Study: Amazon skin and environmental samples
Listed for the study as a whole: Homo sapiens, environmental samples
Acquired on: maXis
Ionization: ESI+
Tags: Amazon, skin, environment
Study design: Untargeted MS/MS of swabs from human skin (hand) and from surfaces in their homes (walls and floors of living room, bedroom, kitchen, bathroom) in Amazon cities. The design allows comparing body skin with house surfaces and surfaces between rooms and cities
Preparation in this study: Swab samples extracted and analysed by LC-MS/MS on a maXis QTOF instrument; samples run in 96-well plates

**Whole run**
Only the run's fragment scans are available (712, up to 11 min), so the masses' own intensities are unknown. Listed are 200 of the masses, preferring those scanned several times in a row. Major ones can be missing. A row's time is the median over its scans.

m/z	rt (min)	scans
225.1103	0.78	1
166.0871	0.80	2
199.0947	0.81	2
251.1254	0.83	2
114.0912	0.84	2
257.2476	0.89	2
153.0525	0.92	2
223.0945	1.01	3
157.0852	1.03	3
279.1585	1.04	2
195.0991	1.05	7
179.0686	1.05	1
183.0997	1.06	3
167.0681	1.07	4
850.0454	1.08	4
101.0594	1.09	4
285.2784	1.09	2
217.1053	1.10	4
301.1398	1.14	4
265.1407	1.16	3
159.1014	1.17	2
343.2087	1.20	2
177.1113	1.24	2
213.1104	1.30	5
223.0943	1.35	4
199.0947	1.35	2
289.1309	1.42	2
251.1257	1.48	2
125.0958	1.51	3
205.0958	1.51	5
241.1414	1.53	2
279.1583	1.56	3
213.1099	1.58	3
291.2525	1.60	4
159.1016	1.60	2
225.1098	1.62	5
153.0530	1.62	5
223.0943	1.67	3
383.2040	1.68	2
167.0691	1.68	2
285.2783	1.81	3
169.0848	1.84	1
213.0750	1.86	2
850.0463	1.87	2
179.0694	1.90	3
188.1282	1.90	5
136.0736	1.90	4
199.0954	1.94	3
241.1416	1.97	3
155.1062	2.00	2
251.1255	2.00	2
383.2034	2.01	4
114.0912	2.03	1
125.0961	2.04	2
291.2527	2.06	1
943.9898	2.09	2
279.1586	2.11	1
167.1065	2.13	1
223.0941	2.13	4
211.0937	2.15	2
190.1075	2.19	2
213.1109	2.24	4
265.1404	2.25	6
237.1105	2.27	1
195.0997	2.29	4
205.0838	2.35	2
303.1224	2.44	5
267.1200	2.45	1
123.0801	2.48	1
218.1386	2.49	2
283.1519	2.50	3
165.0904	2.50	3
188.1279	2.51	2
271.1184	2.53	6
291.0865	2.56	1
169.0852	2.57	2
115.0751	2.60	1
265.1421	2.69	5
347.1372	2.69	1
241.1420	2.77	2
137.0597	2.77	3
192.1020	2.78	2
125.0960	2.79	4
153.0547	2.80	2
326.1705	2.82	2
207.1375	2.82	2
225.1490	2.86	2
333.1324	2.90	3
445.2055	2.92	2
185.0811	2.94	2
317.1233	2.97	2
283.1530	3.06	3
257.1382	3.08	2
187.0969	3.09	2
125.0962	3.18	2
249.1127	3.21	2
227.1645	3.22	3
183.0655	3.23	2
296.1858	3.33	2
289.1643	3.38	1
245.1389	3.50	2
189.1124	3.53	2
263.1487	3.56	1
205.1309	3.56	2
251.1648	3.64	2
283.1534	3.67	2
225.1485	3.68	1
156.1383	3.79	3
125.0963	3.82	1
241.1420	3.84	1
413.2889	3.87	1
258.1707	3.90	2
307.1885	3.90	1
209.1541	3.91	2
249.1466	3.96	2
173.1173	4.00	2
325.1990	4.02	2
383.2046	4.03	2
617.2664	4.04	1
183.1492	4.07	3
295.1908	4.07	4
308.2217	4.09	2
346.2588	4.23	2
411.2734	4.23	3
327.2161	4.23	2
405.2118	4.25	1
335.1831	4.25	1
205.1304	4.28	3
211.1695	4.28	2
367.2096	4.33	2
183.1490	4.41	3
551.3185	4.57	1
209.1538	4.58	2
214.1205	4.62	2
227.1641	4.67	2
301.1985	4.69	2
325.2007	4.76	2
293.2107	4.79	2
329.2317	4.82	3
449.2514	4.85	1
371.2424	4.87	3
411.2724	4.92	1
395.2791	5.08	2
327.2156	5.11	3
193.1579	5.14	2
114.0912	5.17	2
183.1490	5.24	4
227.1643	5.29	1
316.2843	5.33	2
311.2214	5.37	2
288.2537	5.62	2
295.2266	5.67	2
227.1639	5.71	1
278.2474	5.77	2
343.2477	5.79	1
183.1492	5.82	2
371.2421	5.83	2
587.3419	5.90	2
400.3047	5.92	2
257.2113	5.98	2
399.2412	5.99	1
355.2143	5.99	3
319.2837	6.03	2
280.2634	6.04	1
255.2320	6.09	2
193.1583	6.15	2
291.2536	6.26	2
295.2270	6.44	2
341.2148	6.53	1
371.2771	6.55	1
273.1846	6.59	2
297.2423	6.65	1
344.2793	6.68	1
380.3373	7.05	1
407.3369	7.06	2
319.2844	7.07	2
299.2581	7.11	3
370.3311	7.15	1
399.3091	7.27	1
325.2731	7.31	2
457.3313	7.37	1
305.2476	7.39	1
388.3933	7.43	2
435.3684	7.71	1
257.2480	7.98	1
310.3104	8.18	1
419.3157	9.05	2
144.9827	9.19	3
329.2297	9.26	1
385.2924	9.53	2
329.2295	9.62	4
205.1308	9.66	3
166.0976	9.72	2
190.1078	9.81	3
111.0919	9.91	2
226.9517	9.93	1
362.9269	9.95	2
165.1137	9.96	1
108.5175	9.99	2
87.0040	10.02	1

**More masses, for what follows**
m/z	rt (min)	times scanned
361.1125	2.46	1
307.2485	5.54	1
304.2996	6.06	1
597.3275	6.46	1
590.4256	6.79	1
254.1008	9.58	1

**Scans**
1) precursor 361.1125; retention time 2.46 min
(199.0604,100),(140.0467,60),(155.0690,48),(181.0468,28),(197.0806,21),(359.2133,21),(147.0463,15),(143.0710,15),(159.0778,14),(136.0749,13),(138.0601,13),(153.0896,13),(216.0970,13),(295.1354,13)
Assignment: [M+H]+ of C15H20O10; a weak lead is COc1cc(C(=O)OC2OC(CO)C(O)C(O)C2O)cc(O)c1OC or something close to it. Some main peaks are unassigned, so the spectrum may be mixed.

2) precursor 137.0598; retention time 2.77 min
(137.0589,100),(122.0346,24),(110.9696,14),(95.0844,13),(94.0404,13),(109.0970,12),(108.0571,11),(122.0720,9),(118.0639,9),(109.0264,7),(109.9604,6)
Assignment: C8H9O2+; most likely C8H8O2 as [M+H]+. No structure assigned.

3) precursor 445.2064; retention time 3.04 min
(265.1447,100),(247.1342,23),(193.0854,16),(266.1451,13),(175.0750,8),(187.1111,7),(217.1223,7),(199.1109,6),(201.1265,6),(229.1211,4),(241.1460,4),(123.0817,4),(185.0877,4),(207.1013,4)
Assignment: [M+H]+ of C21H32O10; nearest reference CC(C=CC1(O)C2(C)COC1(C)CC(OC1OC(CO)C(O)C(O)C1O)C2)=CC(=O)O, or a close isomer. Compound class: Lipids and lipid-like molecules > Prenol lipids.
Annotated peaks:
- 265.1447 C15H21O4+
- 247.1342 C15H19O3+
- 229.1211 C15H17O2+
- 217.1223 C14H17O2+
- 199.1109 C14H15O+
- 193.0854 C11H13O3+
- 187.1111 C13H15O+

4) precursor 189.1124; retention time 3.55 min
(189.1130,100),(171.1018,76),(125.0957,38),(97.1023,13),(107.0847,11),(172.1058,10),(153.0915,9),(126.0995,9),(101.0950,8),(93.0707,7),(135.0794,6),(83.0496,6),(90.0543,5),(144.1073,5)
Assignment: C9H16O4, [M+H]+: Azelaic acid or an isomer (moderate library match). O=C(O)CCCCCCCC(=O)O. Class: Lipids and lipid-like molecules > Fatty Acyls.
Annotated peaks:
- 189.1130 precursor
- 171.1018 C9H15O3+ (H2O lost)
- 153.0915 C9H13O2+ (2 H2O lost)
- 135.0794 C9H11O+ (3 H2O lost)
- 125.0957 C8H13O+ (CH2O2 + H2O lost)
- 107.0847 C8H11+
- 97.1023 C7H13+ (C2H4O4 lost)
- 93.0707 C7H9+
- 83.0496 C5H7O+

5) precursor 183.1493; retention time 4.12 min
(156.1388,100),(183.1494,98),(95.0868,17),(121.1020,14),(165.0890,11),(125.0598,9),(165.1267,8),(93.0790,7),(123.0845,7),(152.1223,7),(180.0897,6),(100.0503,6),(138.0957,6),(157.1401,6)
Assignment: C10H19N2O+; most likely C10H18N2O as [M+H]+. No structure assigned.
Annotated peaks:
- 183.1494 precursor
- 156.1388 C9H18NO+ (HCN lost)
- 121.1020 C9H13+ (CH6N2O lost)

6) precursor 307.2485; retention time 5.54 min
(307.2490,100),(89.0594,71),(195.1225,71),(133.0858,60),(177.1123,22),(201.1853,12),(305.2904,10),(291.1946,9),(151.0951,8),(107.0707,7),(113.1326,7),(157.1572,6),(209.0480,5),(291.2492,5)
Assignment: Tentatively CCCCCCCCOCCOCCOCCOCCO (C16H34O5, [M+H]+). Likely class: Organooxygen compounds.
Candidates for C16H34O5 [M+H]+, with the chance of each:
- CCCCCCCCOCCOCCOCCOCCO (0.55)
- not listed (0.45)
Annotated peaks:
- 307.2490 precursor
- 201.1853 C12H25O2+
- 195.1225 C8H19O5+
- 177.1123 C8H17O4+
- 133.0858 C6H13O3+
- 113.1326 C8H17+
- 107.0707 C4H11O3+
- 89.0594 C4H9O2+

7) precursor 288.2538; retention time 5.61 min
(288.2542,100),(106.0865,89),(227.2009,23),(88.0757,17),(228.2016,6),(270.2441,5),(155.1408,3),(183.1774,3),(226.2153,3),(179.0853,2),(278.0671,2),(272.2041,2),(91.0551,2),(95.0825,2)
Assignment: Lauryl diethanolamide, CCCCCCCCCCCC(=O)N(CCO)CCO or a close isomer (C16H33NO3, [M+H]+).
Candidates for C16H33NO3 [M+H]+, with the chance of each:
- Lauryl diethanolamide, CCCCCCCCCCCC(=O)N(CCO)CCO (0.15)
- not listed (0.85)
Annotated peaks:
- 288.2542 precursor
- 270.2441 C16H32NO2+ (H2O lost)
- 227.2009 C14H27O2+ (C2H7NO lost)
- 106.0865 C4H12NO2+
- 88.0757 C4H10NO+

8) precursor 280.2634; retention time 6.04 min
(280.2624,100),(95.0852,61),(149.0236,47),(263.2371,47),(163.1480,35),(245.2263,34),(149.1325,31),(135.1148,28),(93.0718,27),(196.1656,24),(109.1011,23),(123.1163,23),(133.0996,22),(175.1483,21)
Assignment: A weak lead: FA 18:2 amide, C18H33NO, [M+H]+.

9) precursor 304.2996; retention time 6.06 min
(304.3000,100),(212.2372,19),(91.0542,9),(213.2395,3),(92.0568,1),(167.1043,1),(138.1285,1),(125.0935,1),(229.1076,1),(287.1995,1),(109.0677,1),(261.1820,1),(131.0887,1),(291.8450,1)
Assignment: Likely Benzododecinium, CCCCCCCCCCCC[N+](C)(C)Cc1ccccc1 or a close isomer (C21H38N, [M]+). Likely class: Benzene and substituted derivatives. A better scan would help confirm this.
Annotated peaks:
- 304.3000 precursor
- 212.2372 C14H30N+ (C7H8 lost)
- 138.1285 C9H16N+
- 91.0542 C7H7+

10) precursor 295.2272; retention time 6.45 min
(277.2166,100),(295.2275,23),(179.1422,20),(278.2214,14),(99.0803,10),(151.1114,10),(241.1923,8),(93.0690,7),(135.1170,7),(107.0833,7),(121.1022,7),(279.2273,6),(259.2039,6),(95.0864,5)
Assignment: C18H30O3, [M+H]+: FA 18:3;O or an isomer (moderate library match).
Annotated peaks:
- 295.2275 precursor
- 277.2166 C18H29O2+ (H2O lost)
- 179.1422 C12H19O+
- 151.1114 C10H15O+
- 135.1170 C10H15+
- 121.1022 C9H13+
- 99.0803 C6H11O+
- 95.0864 C7H11+
- 93.0690 C7H9+

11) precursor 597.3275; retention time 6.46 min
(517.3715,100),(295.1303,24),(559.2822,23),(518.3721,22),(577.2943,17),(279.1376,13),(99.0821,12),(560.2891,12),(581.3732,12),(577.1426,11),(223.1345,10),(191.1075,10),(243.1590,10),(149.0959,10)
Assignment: [M+Na]+ of C26H54O11S; a weak lead is CCCCCCCCCCCCOCCOCCOCCOCCOCCOCCOCCOS(=O)(=O)O or something close to it. Likely class: Organic sulfuric acids and derivatives. A better scan would help confirm this.
Annotated peaks:
- 517.3715 C26H54NaO8+ (SO3 lost)
- 243.1590 C13H23O4+
- 191.1075 C12H15O2+
- 149.0959 C10H13O+

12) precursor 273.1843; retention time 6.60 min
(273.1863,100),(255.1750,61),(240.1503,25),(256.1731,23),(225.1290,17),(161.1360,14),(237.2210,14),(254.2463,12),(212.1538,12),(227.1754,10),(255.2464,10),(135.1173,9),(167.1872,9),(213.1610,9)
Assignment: Likely Galaxolidone, CC1COC(=O)c2cc3c(cc21)C(C)(C)C(C)C3(C)C or a close isomer (C18H24O2, [M+H]+).

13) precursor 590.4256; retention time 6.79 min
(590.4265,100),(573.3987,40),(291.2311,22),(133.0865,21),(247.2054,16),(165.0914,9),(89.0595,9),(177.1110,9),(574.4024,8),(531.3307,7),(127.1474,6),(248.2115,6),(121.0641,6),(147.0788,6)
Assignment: [M+NH4]+ of C31H56O9, probably CCCCCCCCCc1ccc(OCCOCCOCCOCCOCCOCCOCCOCCO)cc1.
Candidates for C31H56O9 [M+NH4]+, with the chance of each:
- CCCCCCCCCc1ccc(OCCOCCOCCOCCOCCOCCOCCOCCO)cc1 (0.73)
- not listed (0.27)
Annotated peaks:
- 590.4265 precursor
- 573.3987 C31H57O9+ (NH3 lost)
- 291.2311 C19H31O2+ (piece *CCOCCOc1ccc(CCCCCCCCC)cc1)
- 247.2054 C17H27O+ (piece *CCOc1ccc(CCCCCCCCC)cc1)
- 165.0914 C10H13O2+
- 127.1474 C9H19+ (piece *CCCCCCCCC)
- 121.0641 C8H9O+

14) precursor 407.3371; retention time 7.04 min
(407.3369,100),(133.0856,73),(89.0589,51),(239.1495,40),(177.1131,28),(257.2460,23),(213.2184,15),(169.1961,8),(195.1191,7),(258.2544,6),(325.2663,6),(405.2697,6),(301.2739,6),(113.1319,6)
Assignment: Formula C22H46O6, ion [M+H]+. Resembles Laureth-5 (CCCCCCCCCCCCOCCOCCOCCOCCOCCO) but not peak for peak; possibly an isomer. The spectrum does not place double bonds or branches. Class: Organic oxygen compounds / Organooxygen compounds.
Annotated peaks:
- 407.3369 precursor
- 239.1495 C10H23O6+
- 169.1961 C12H25+
- 113.1319 C8H17+

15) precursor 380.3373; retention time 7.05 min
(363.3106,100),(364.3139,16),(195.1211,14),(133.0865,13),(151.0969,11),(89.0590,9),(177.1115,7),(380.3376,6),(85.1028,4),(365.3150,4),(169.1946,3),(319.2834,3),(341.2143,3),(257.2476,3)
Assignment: Likely 3,6,9,12-Tetraoxatetracosan-1-ol, CCCCCCCCCCCCOCCOCCOCCOCCO or a close isomer (C20H42O5, [M+NH4]+). Likely class: Organooxygen compounds.
Annotated peaks:
- 380.3376 precursor
- 363.3106 C20H43O5+ (NH3 lost)
- 151.0969 C6H15O4+

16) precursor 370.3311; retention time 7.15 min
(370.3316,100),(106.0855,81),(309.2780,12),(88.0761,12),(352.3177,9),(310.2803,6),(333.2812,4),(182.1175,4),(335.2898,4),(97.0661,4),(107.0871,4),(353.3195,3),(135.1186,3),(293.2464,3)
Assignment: A weak lead: FA 18:1 amide of diethanolamine, C22H43NO3, [M+H]+.
Annotated peaks:
- 370.3316 precursor
- 309.2780 C20H37O2+ (C2H7NO lost)
- 182.1175 C10H16NO2+
- 106.0855 C4H12NO2+
- 88.0761 C4H10NO+

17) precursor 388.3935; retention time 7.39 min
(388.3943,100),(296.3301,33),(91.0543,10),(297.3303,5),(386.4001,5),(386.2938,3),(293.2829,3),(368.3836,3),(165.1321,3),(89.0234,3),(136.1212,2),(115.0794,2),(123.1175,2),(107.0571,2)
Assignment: [M]+ of C27H50N; a weak lead is N-Benzyldimethylstearyl ammonium, CCCCCCCCCCCCCCCCCC[N+](C)(C)Cc1ccccc1 or something close to it. Likely class: Benzene and substituted derivatives.
Annotated peaks:
- 388.3943 precursor
- 296.3301 C20H42N+ (C7H8 lost)
- 123.1175 C9H15+
- 91.0543 C7H7+

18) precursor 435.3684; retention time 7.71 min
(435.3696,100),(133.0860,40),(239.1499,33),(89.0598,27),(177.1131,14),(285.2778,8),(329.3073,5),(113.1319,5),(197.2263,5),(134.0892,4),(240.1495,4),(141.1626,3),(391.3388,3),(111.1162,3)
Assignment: [M+H]+ of C24H50O6; a weak lead is CCCCCCCCCCCCCCOCCOCCOCCOCCOCCO or something close to it. Likely class: Organooxygen compounds.
Candidates for C24H50O6 [M+H]+, with the chance of each:
- CCCCCCCCCCCCCCOCCOCCOCCOCCOCCO (0.47)
- not listed (0.53)
Annotated peaks:
- 435.3696 precursor
- 285.2778 C18H37O2+
- 239.1499 C10H23O6+
- 197.2263 C14H29+
- 113.1319 C8H17+
- 111.1162 C8H15+

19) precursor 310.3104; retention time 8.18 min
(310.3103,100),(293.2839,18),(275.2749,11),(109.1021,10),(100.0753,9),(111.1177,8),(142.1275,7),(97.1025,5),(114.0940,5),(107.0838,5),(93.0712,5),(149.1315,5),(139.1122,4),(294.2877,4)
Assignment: Likely the lipid FA 20:1 amide (C20H39NO, [M+H]+).

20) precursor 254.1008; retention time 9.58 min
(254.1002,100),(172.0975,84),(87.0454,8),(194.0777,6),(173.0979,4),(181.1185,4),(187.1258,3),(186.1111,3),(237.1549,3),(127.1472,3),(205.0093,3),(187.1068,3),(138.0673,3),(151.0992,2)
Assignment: Tentatively 2-[acetyl(2-acetyloxyethyl)amino]ethyl acetate, CC(=O)OCCN(CCOC(C)=O)C(C)=O (C10H17NO5, [M+Na]+). Likely class: Carboxylic acids and derivatives. A better scan would help confirm this.
Candidates for C10H17NO5 [M+Na]+, with the chance of each:
- 2-[acetyl(2-acetyloxyethyl)amino]ethyl acetate, CC(=O)OCCN(CCOC(C)=O)C(C)=O (0.54)
- not listed (0.46)
Annotated peaks:
- 254.1002 precursor
- 194.0777 C8H13NNaO3+ (C2H4O2 lost)
- 172.0975 C8H14NO3+ (C2H3NaO2 lost)

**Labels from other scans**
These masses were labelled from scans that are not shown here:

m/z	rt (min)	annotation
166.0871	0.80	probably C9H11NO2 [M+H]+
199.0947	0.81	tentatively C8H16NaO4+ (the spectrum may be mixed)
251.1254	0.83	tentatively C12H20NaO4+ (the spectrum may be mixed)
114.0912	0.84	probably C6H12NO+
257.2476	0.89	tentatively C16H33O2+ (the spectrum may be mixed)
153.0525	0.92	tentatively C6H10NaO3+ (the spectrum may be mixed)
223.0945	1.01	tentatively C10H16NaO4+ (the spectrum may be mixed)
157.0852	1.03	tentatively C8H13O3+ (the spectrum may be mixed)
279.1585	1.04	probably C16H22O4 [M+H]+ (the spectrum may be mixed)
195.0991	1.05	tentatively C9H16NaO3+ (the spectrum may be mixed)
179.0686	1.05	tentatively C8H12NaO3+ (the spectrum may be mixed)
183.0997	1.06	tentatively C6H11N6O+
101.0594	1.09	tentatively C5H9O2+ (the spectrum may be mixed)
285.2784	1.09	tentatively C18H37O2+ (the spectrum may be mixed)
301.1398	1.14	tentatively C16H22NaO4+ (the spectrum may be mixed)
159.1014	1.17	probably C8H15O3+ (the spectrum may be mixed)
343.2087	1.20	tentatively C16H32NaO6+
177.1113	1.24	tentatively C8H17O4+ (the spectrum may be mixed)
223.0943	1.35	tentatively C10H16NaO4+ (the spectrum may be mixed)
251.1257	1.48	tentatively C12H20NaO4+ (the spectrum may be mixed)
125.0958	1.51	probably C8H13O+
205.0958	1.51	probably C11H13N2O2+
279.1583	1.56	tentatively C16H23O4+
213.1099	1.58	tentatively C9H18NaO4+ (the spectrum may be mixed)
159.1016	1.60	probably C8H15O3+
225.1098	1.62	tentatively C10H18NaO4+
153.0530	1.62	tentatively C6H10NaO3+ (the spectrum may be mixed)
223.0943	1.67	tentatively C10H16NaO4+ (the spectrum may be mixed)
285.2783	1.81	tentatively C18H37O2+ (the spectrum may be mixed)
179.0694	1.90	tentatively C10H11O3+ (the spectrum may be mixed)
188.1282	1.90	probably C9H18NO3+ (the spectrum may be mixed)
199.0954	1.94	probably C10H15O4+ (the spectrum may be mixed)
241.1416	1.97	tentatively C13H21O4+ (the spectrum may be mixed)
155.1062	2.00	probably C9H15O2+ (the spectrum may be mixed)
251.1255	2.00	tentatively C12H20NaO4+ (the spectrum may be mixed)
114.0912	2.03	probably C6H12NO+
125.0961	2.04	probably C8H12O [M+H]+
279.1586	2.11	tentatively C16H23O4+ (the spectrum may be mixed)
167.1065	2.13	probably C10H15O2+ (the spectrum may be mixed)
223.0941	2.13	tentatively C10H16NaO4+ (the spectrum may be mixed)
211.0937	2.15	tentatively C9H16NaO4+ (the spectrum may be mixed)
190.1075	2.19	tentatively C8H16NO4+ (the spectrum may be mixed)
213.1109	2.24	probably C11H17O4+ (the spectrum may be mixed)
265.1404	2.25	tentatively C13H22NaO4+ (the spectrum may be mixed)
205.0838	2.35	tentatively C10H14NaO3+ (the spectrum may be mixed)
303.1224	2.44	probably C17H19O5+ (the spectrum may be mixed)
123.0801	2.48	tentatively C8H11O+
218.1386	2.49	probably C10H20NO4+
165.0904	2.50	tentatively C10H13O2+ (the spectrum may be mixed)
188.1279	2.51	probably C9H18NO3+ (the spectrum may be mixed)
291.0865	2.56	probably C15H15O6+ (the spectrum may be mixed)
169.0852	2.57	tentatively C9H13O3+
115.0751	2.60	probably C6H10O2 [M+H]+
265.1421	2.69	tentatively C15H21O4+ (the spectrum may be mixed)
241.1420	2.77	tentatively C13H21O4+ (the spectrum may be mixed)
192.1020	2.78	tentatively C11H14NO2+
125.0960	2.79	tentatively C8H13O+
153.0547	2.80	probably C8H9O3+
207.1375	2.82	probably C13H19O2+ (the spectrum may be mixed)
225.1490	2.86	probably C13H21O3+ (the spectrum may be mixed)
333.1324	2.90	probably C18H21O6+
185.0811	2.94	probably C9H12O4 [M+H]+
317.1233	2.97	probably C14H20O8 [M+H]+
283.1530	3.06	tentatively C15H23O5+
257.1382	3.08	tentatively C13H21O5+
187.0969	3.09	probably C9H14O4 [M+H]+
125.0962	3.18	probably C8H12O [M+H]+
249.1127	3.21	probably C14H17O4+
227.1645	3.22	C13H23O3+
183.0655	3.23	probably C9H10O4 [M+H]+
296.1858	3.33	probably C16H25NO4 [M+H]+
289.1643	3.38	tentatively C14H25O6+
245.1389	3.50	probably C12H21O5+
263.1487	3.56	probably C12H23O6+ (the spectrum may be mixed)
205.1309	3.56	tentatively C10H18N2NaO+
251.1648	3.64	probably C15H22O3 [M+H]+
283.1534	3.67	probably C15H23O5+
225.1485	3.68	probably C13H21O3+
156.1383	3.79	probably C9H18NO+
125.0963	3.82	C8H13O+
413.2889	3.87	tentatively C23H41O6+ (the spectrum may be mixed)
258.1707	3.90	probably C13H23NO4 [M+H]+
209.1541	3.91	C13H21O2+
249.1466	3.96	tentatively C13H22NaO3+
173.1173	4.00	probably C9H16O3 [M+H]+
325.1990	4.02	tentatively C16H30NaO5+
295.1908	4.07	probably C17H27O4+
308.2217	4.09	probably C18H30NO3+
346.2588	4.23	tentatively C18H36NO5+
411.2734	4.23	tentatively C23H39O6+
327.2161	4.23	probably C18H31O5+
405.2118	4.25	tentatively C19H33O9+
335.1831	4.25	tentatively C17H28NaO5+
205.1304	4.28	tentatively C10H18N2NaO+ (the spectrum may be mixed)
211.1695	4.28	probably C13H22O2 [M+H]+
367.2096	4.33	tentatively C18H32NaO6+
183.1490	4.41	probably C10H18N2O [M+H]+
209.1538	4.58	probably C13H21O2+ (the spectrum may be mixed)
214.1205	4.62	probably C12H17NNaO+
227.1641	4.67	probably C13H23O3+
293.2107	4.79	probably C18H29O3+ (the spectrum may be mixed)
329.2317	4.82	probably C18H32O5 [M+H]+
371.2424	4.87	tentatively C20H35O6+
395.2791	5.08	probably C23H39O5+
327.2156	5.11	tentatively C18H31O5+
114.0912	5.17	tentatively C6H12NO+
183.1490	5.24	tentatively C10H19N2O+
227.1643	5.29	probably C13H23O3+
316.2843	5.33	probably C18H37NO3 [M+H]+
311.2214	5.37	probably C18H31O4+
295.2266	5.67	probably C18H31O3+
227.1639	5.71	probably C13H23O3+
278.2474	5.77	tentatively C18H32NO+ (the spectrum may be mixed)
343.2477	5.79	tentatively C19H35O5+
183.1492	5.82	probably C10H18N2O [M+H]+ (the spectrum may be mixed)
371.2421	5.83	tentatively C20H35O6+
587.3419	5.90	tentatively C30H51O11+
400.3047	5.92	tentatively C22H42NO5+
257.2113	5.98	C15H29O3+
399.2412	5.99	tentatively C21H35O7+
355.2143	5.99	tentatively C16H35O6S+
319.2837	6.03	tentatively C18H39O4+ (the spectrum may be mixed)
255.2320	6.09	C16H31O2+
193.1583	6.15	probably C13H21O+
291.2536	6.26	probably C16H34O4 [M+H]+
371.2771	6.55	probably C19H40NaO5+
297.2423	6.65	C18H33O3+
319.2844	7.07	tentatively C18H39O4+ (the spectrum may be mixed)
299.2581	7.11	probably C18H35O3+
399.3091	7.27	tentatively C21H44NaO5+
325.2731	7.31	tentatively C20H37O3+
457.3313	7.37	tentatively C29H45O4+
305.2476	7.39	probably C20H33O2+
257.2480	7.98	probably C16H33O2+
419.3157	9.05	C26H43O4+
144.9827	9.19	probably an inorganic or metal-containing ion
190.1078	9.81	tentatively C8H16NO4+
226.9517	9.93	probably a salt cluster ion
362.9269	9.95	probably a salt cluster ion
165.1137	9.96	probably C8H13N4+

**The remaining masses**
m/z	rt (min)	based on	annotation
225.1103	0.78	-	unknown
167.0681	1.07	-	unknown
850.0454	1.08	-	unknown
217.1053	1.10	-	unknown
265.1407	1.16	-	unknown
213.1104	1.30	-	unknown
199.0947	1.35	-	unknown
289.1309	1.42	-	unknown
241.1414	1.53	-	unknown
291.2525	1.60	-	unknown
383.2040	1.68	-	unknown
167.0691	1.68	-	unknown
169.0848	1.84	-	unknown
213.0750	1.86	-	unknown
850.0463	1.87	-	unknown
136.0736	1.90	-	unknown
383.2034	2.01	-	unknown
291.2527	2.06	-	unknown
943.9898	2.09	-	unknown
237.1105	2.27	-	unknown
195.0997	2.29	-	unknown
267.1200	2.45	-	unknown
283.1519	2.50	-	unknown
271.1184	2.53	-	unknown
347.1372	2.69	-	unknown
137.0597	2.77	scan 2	probably C8H8O2 [M+H]+
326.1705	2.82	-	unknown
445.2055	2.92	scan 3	tentatively CC(C=CC1(O)C2(C)COC1(C)CC(OC1OC(CO)C(O)C(O)C1O)C2)=CC(=O)O or an isomer, C21H32O10 [M+H]+
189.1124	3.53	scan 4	tentatively Azelaic acid or an isomer, C9H16O4 [M+H]+
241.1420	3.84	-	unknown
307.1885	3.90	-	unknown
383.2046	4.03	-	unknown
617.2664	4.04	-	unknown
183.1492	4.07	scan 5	probably C10H18N2O [M+H]+
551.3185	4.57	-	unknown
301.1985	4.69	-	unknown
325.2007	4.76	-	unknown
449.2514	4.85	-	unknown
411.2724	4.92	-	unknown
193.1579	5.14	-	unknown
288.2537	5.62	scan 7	Lauryl diethanolamide or an isomer, C16H33NO3 [M+H]+, usually a lab contaminant
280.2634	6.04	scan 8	tentatively FA 18:2 amide, C18H33NO [M+H]+
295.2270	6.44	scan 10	tentatively FA 18:3;O or an isomer, C18H30O3 [M+H]+
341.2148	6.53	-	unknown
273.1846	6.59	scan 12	likely Galaxolidone or an isomer, C18H24O2 [M+H]+, usually a lab contaminant
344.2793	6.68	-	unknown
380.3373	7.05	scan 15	likely 3,6,9,12-Tetraoxatetracosan-1-ol or an isomer, C20H42O5 [M+NH4]+, usually a lab contaminant
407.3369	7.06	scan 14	tentatively Laureth-5 or an isomer, C22H46O6 [M+H]+, usually a lab contaminant
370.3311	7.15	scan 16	tentatively FA 18:1 amide of diethanolamine, C22H43NO3 [M+H]+, usually a lab contaminant
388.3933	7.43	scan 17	tentatively N-Benzyldimethylstearyl ammonium or an isomer, C27H50N [M]+, usually a lab contaminant
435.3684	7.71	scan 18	tentatively CCCCCCCCCCCCCCOCCOCCOCCOCCOCCO or an isomer, C24H50O6 [M+H]+, usually a lab contaminant
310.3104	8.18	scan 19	likely FA 20:1 amide, C20H39NO [M+H]+
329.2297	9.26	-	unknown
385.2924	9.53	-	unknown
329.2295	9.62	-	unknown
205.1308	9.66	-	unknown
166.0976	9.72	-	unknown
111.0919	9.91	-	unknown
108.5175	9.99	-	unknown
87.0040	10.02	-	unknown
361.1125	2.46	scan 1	tentatively COc1cc(C(=O)OC2OC(CO)C(O)C(O)C2O)cc(O)c1OC or an isomer, C15H20O10 [M+H]+ (the spectrum may be mixed)
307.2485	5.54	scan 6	tentatively CCCCCCCCOCCOCCOCCOCCO, C16H34O5 [M+H]+, usually a lab contaminant
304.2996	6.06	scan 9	likely Benzododecinium or an isomer, C21H38N [M]+, usually a lab contaminant
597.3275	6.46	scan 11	tentatively CCCCCCCCCCCCOCCOCCOCCOCCOCCOCCOCCOS(=O)(=O)O or an isomer, C26H54O11S [M+Na]+, usually a lab contaminant
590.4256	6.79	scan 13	likely CCCCCCCCCc1ccc(OCCOCCOCCOCCOCCOCCOCCOCCO)cc1, C31H56O9 [M+NH4]+, usually a lab contaminant
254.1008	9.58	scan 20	tentatively 2-[acetyl(2-acetyloxyethyl)amino]ethyl acetate, C10H17NO5 [M+Na]+, usually a lab contaminant

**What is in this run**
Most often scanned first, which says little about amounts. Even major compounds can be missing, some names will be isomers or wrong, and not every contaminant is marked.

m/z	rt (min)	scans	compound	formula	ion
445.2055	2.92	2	tentatively CC(C=CC1(O)C2(C)COC1(C)CC(OC1OC(CO)C(O)C(O)C1O)C2)=CC(=O)O or an isomer	C21H32O10	[M+H]+
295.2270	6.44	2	tentatively FA 18:3;O or an isomer	C18H30O3	[M+H]+
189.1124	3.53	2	tentatively Azelaic acid or an isomer	C9H16O4	[M+H]+
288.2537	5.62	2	Lauryl diethanolamide or an isomer, usually a lab contaminant	C16H33NO3	[M+H]+
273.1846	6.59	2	likely Galaxolidone or an isomer, usually a lab contaminant	C18H24O2	[M+H]+
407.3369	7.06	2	tentatively Laureth-5 or an isomer, usually a lab contaminant	C22H46O6	[M+H]+
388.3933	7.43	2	tentatively N-Benzyldimethylstearyl ammonium or an isomer, usually a lab contaminant	C27H50N	[M]+
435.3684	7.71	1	tentatively CCCCCCCCCCCCCCOCCOCCOCCOCCOCCO or an isomer, usually a lab contaminant	C24H50O6	[M+H]+
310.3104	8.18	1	likely FA 20:1 amide	C20H39NO	[M+H]+
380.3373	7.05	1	likely 3,6,9,12-Tetraoxatetracosan-1-ol or an isomer, usually a lab contaminant	C20H42O5	[M+NH4]+
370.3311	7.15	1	tentatively FA 18:1 amide of diethanolamine, usually a lab contaminant	C22H43NO3	[M+H]+
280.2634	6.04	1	tentatively FA 18:2 amide	C18H33NO	[M+H]+
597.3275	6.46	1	tentatively CCCCCCCCCCCCOCCOCCOCCOCCOCCOCCOCCOS(=O)(=O)O or an isomer, usually a lab contaminant	C26H54O11S	[M+Na]+
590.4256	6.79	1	likely CCCCCCCCCc1ccc(OCCOCCOCCOCCOCCOCCOCCOCCO)cc1, usually a lab contaminant	C31H56O9	[M+NH4]+
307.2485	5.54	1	tentatively CCCCCCCCOCCOCCOCCOCCO, usually a lab contaminant	C16H34O5	[M+H]+
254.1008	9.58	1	tentatively 2-[acetyl(2-acetyloxyethyl)amino]ethyl acetate, usually a lab contaminant	C10H17NO5	[M+Na]+
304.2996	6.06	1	likely Benzododecinium or an isomer, usually a lab contaminant	C21H38N	[M]+
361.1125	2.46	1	tentatively COc1cc(C(=O)OC2OC(CO)C(O)C(O)C2O)cc(O)c1OC or an isomer (the spectrum may be mixed)	C15H20O10	[M+H]+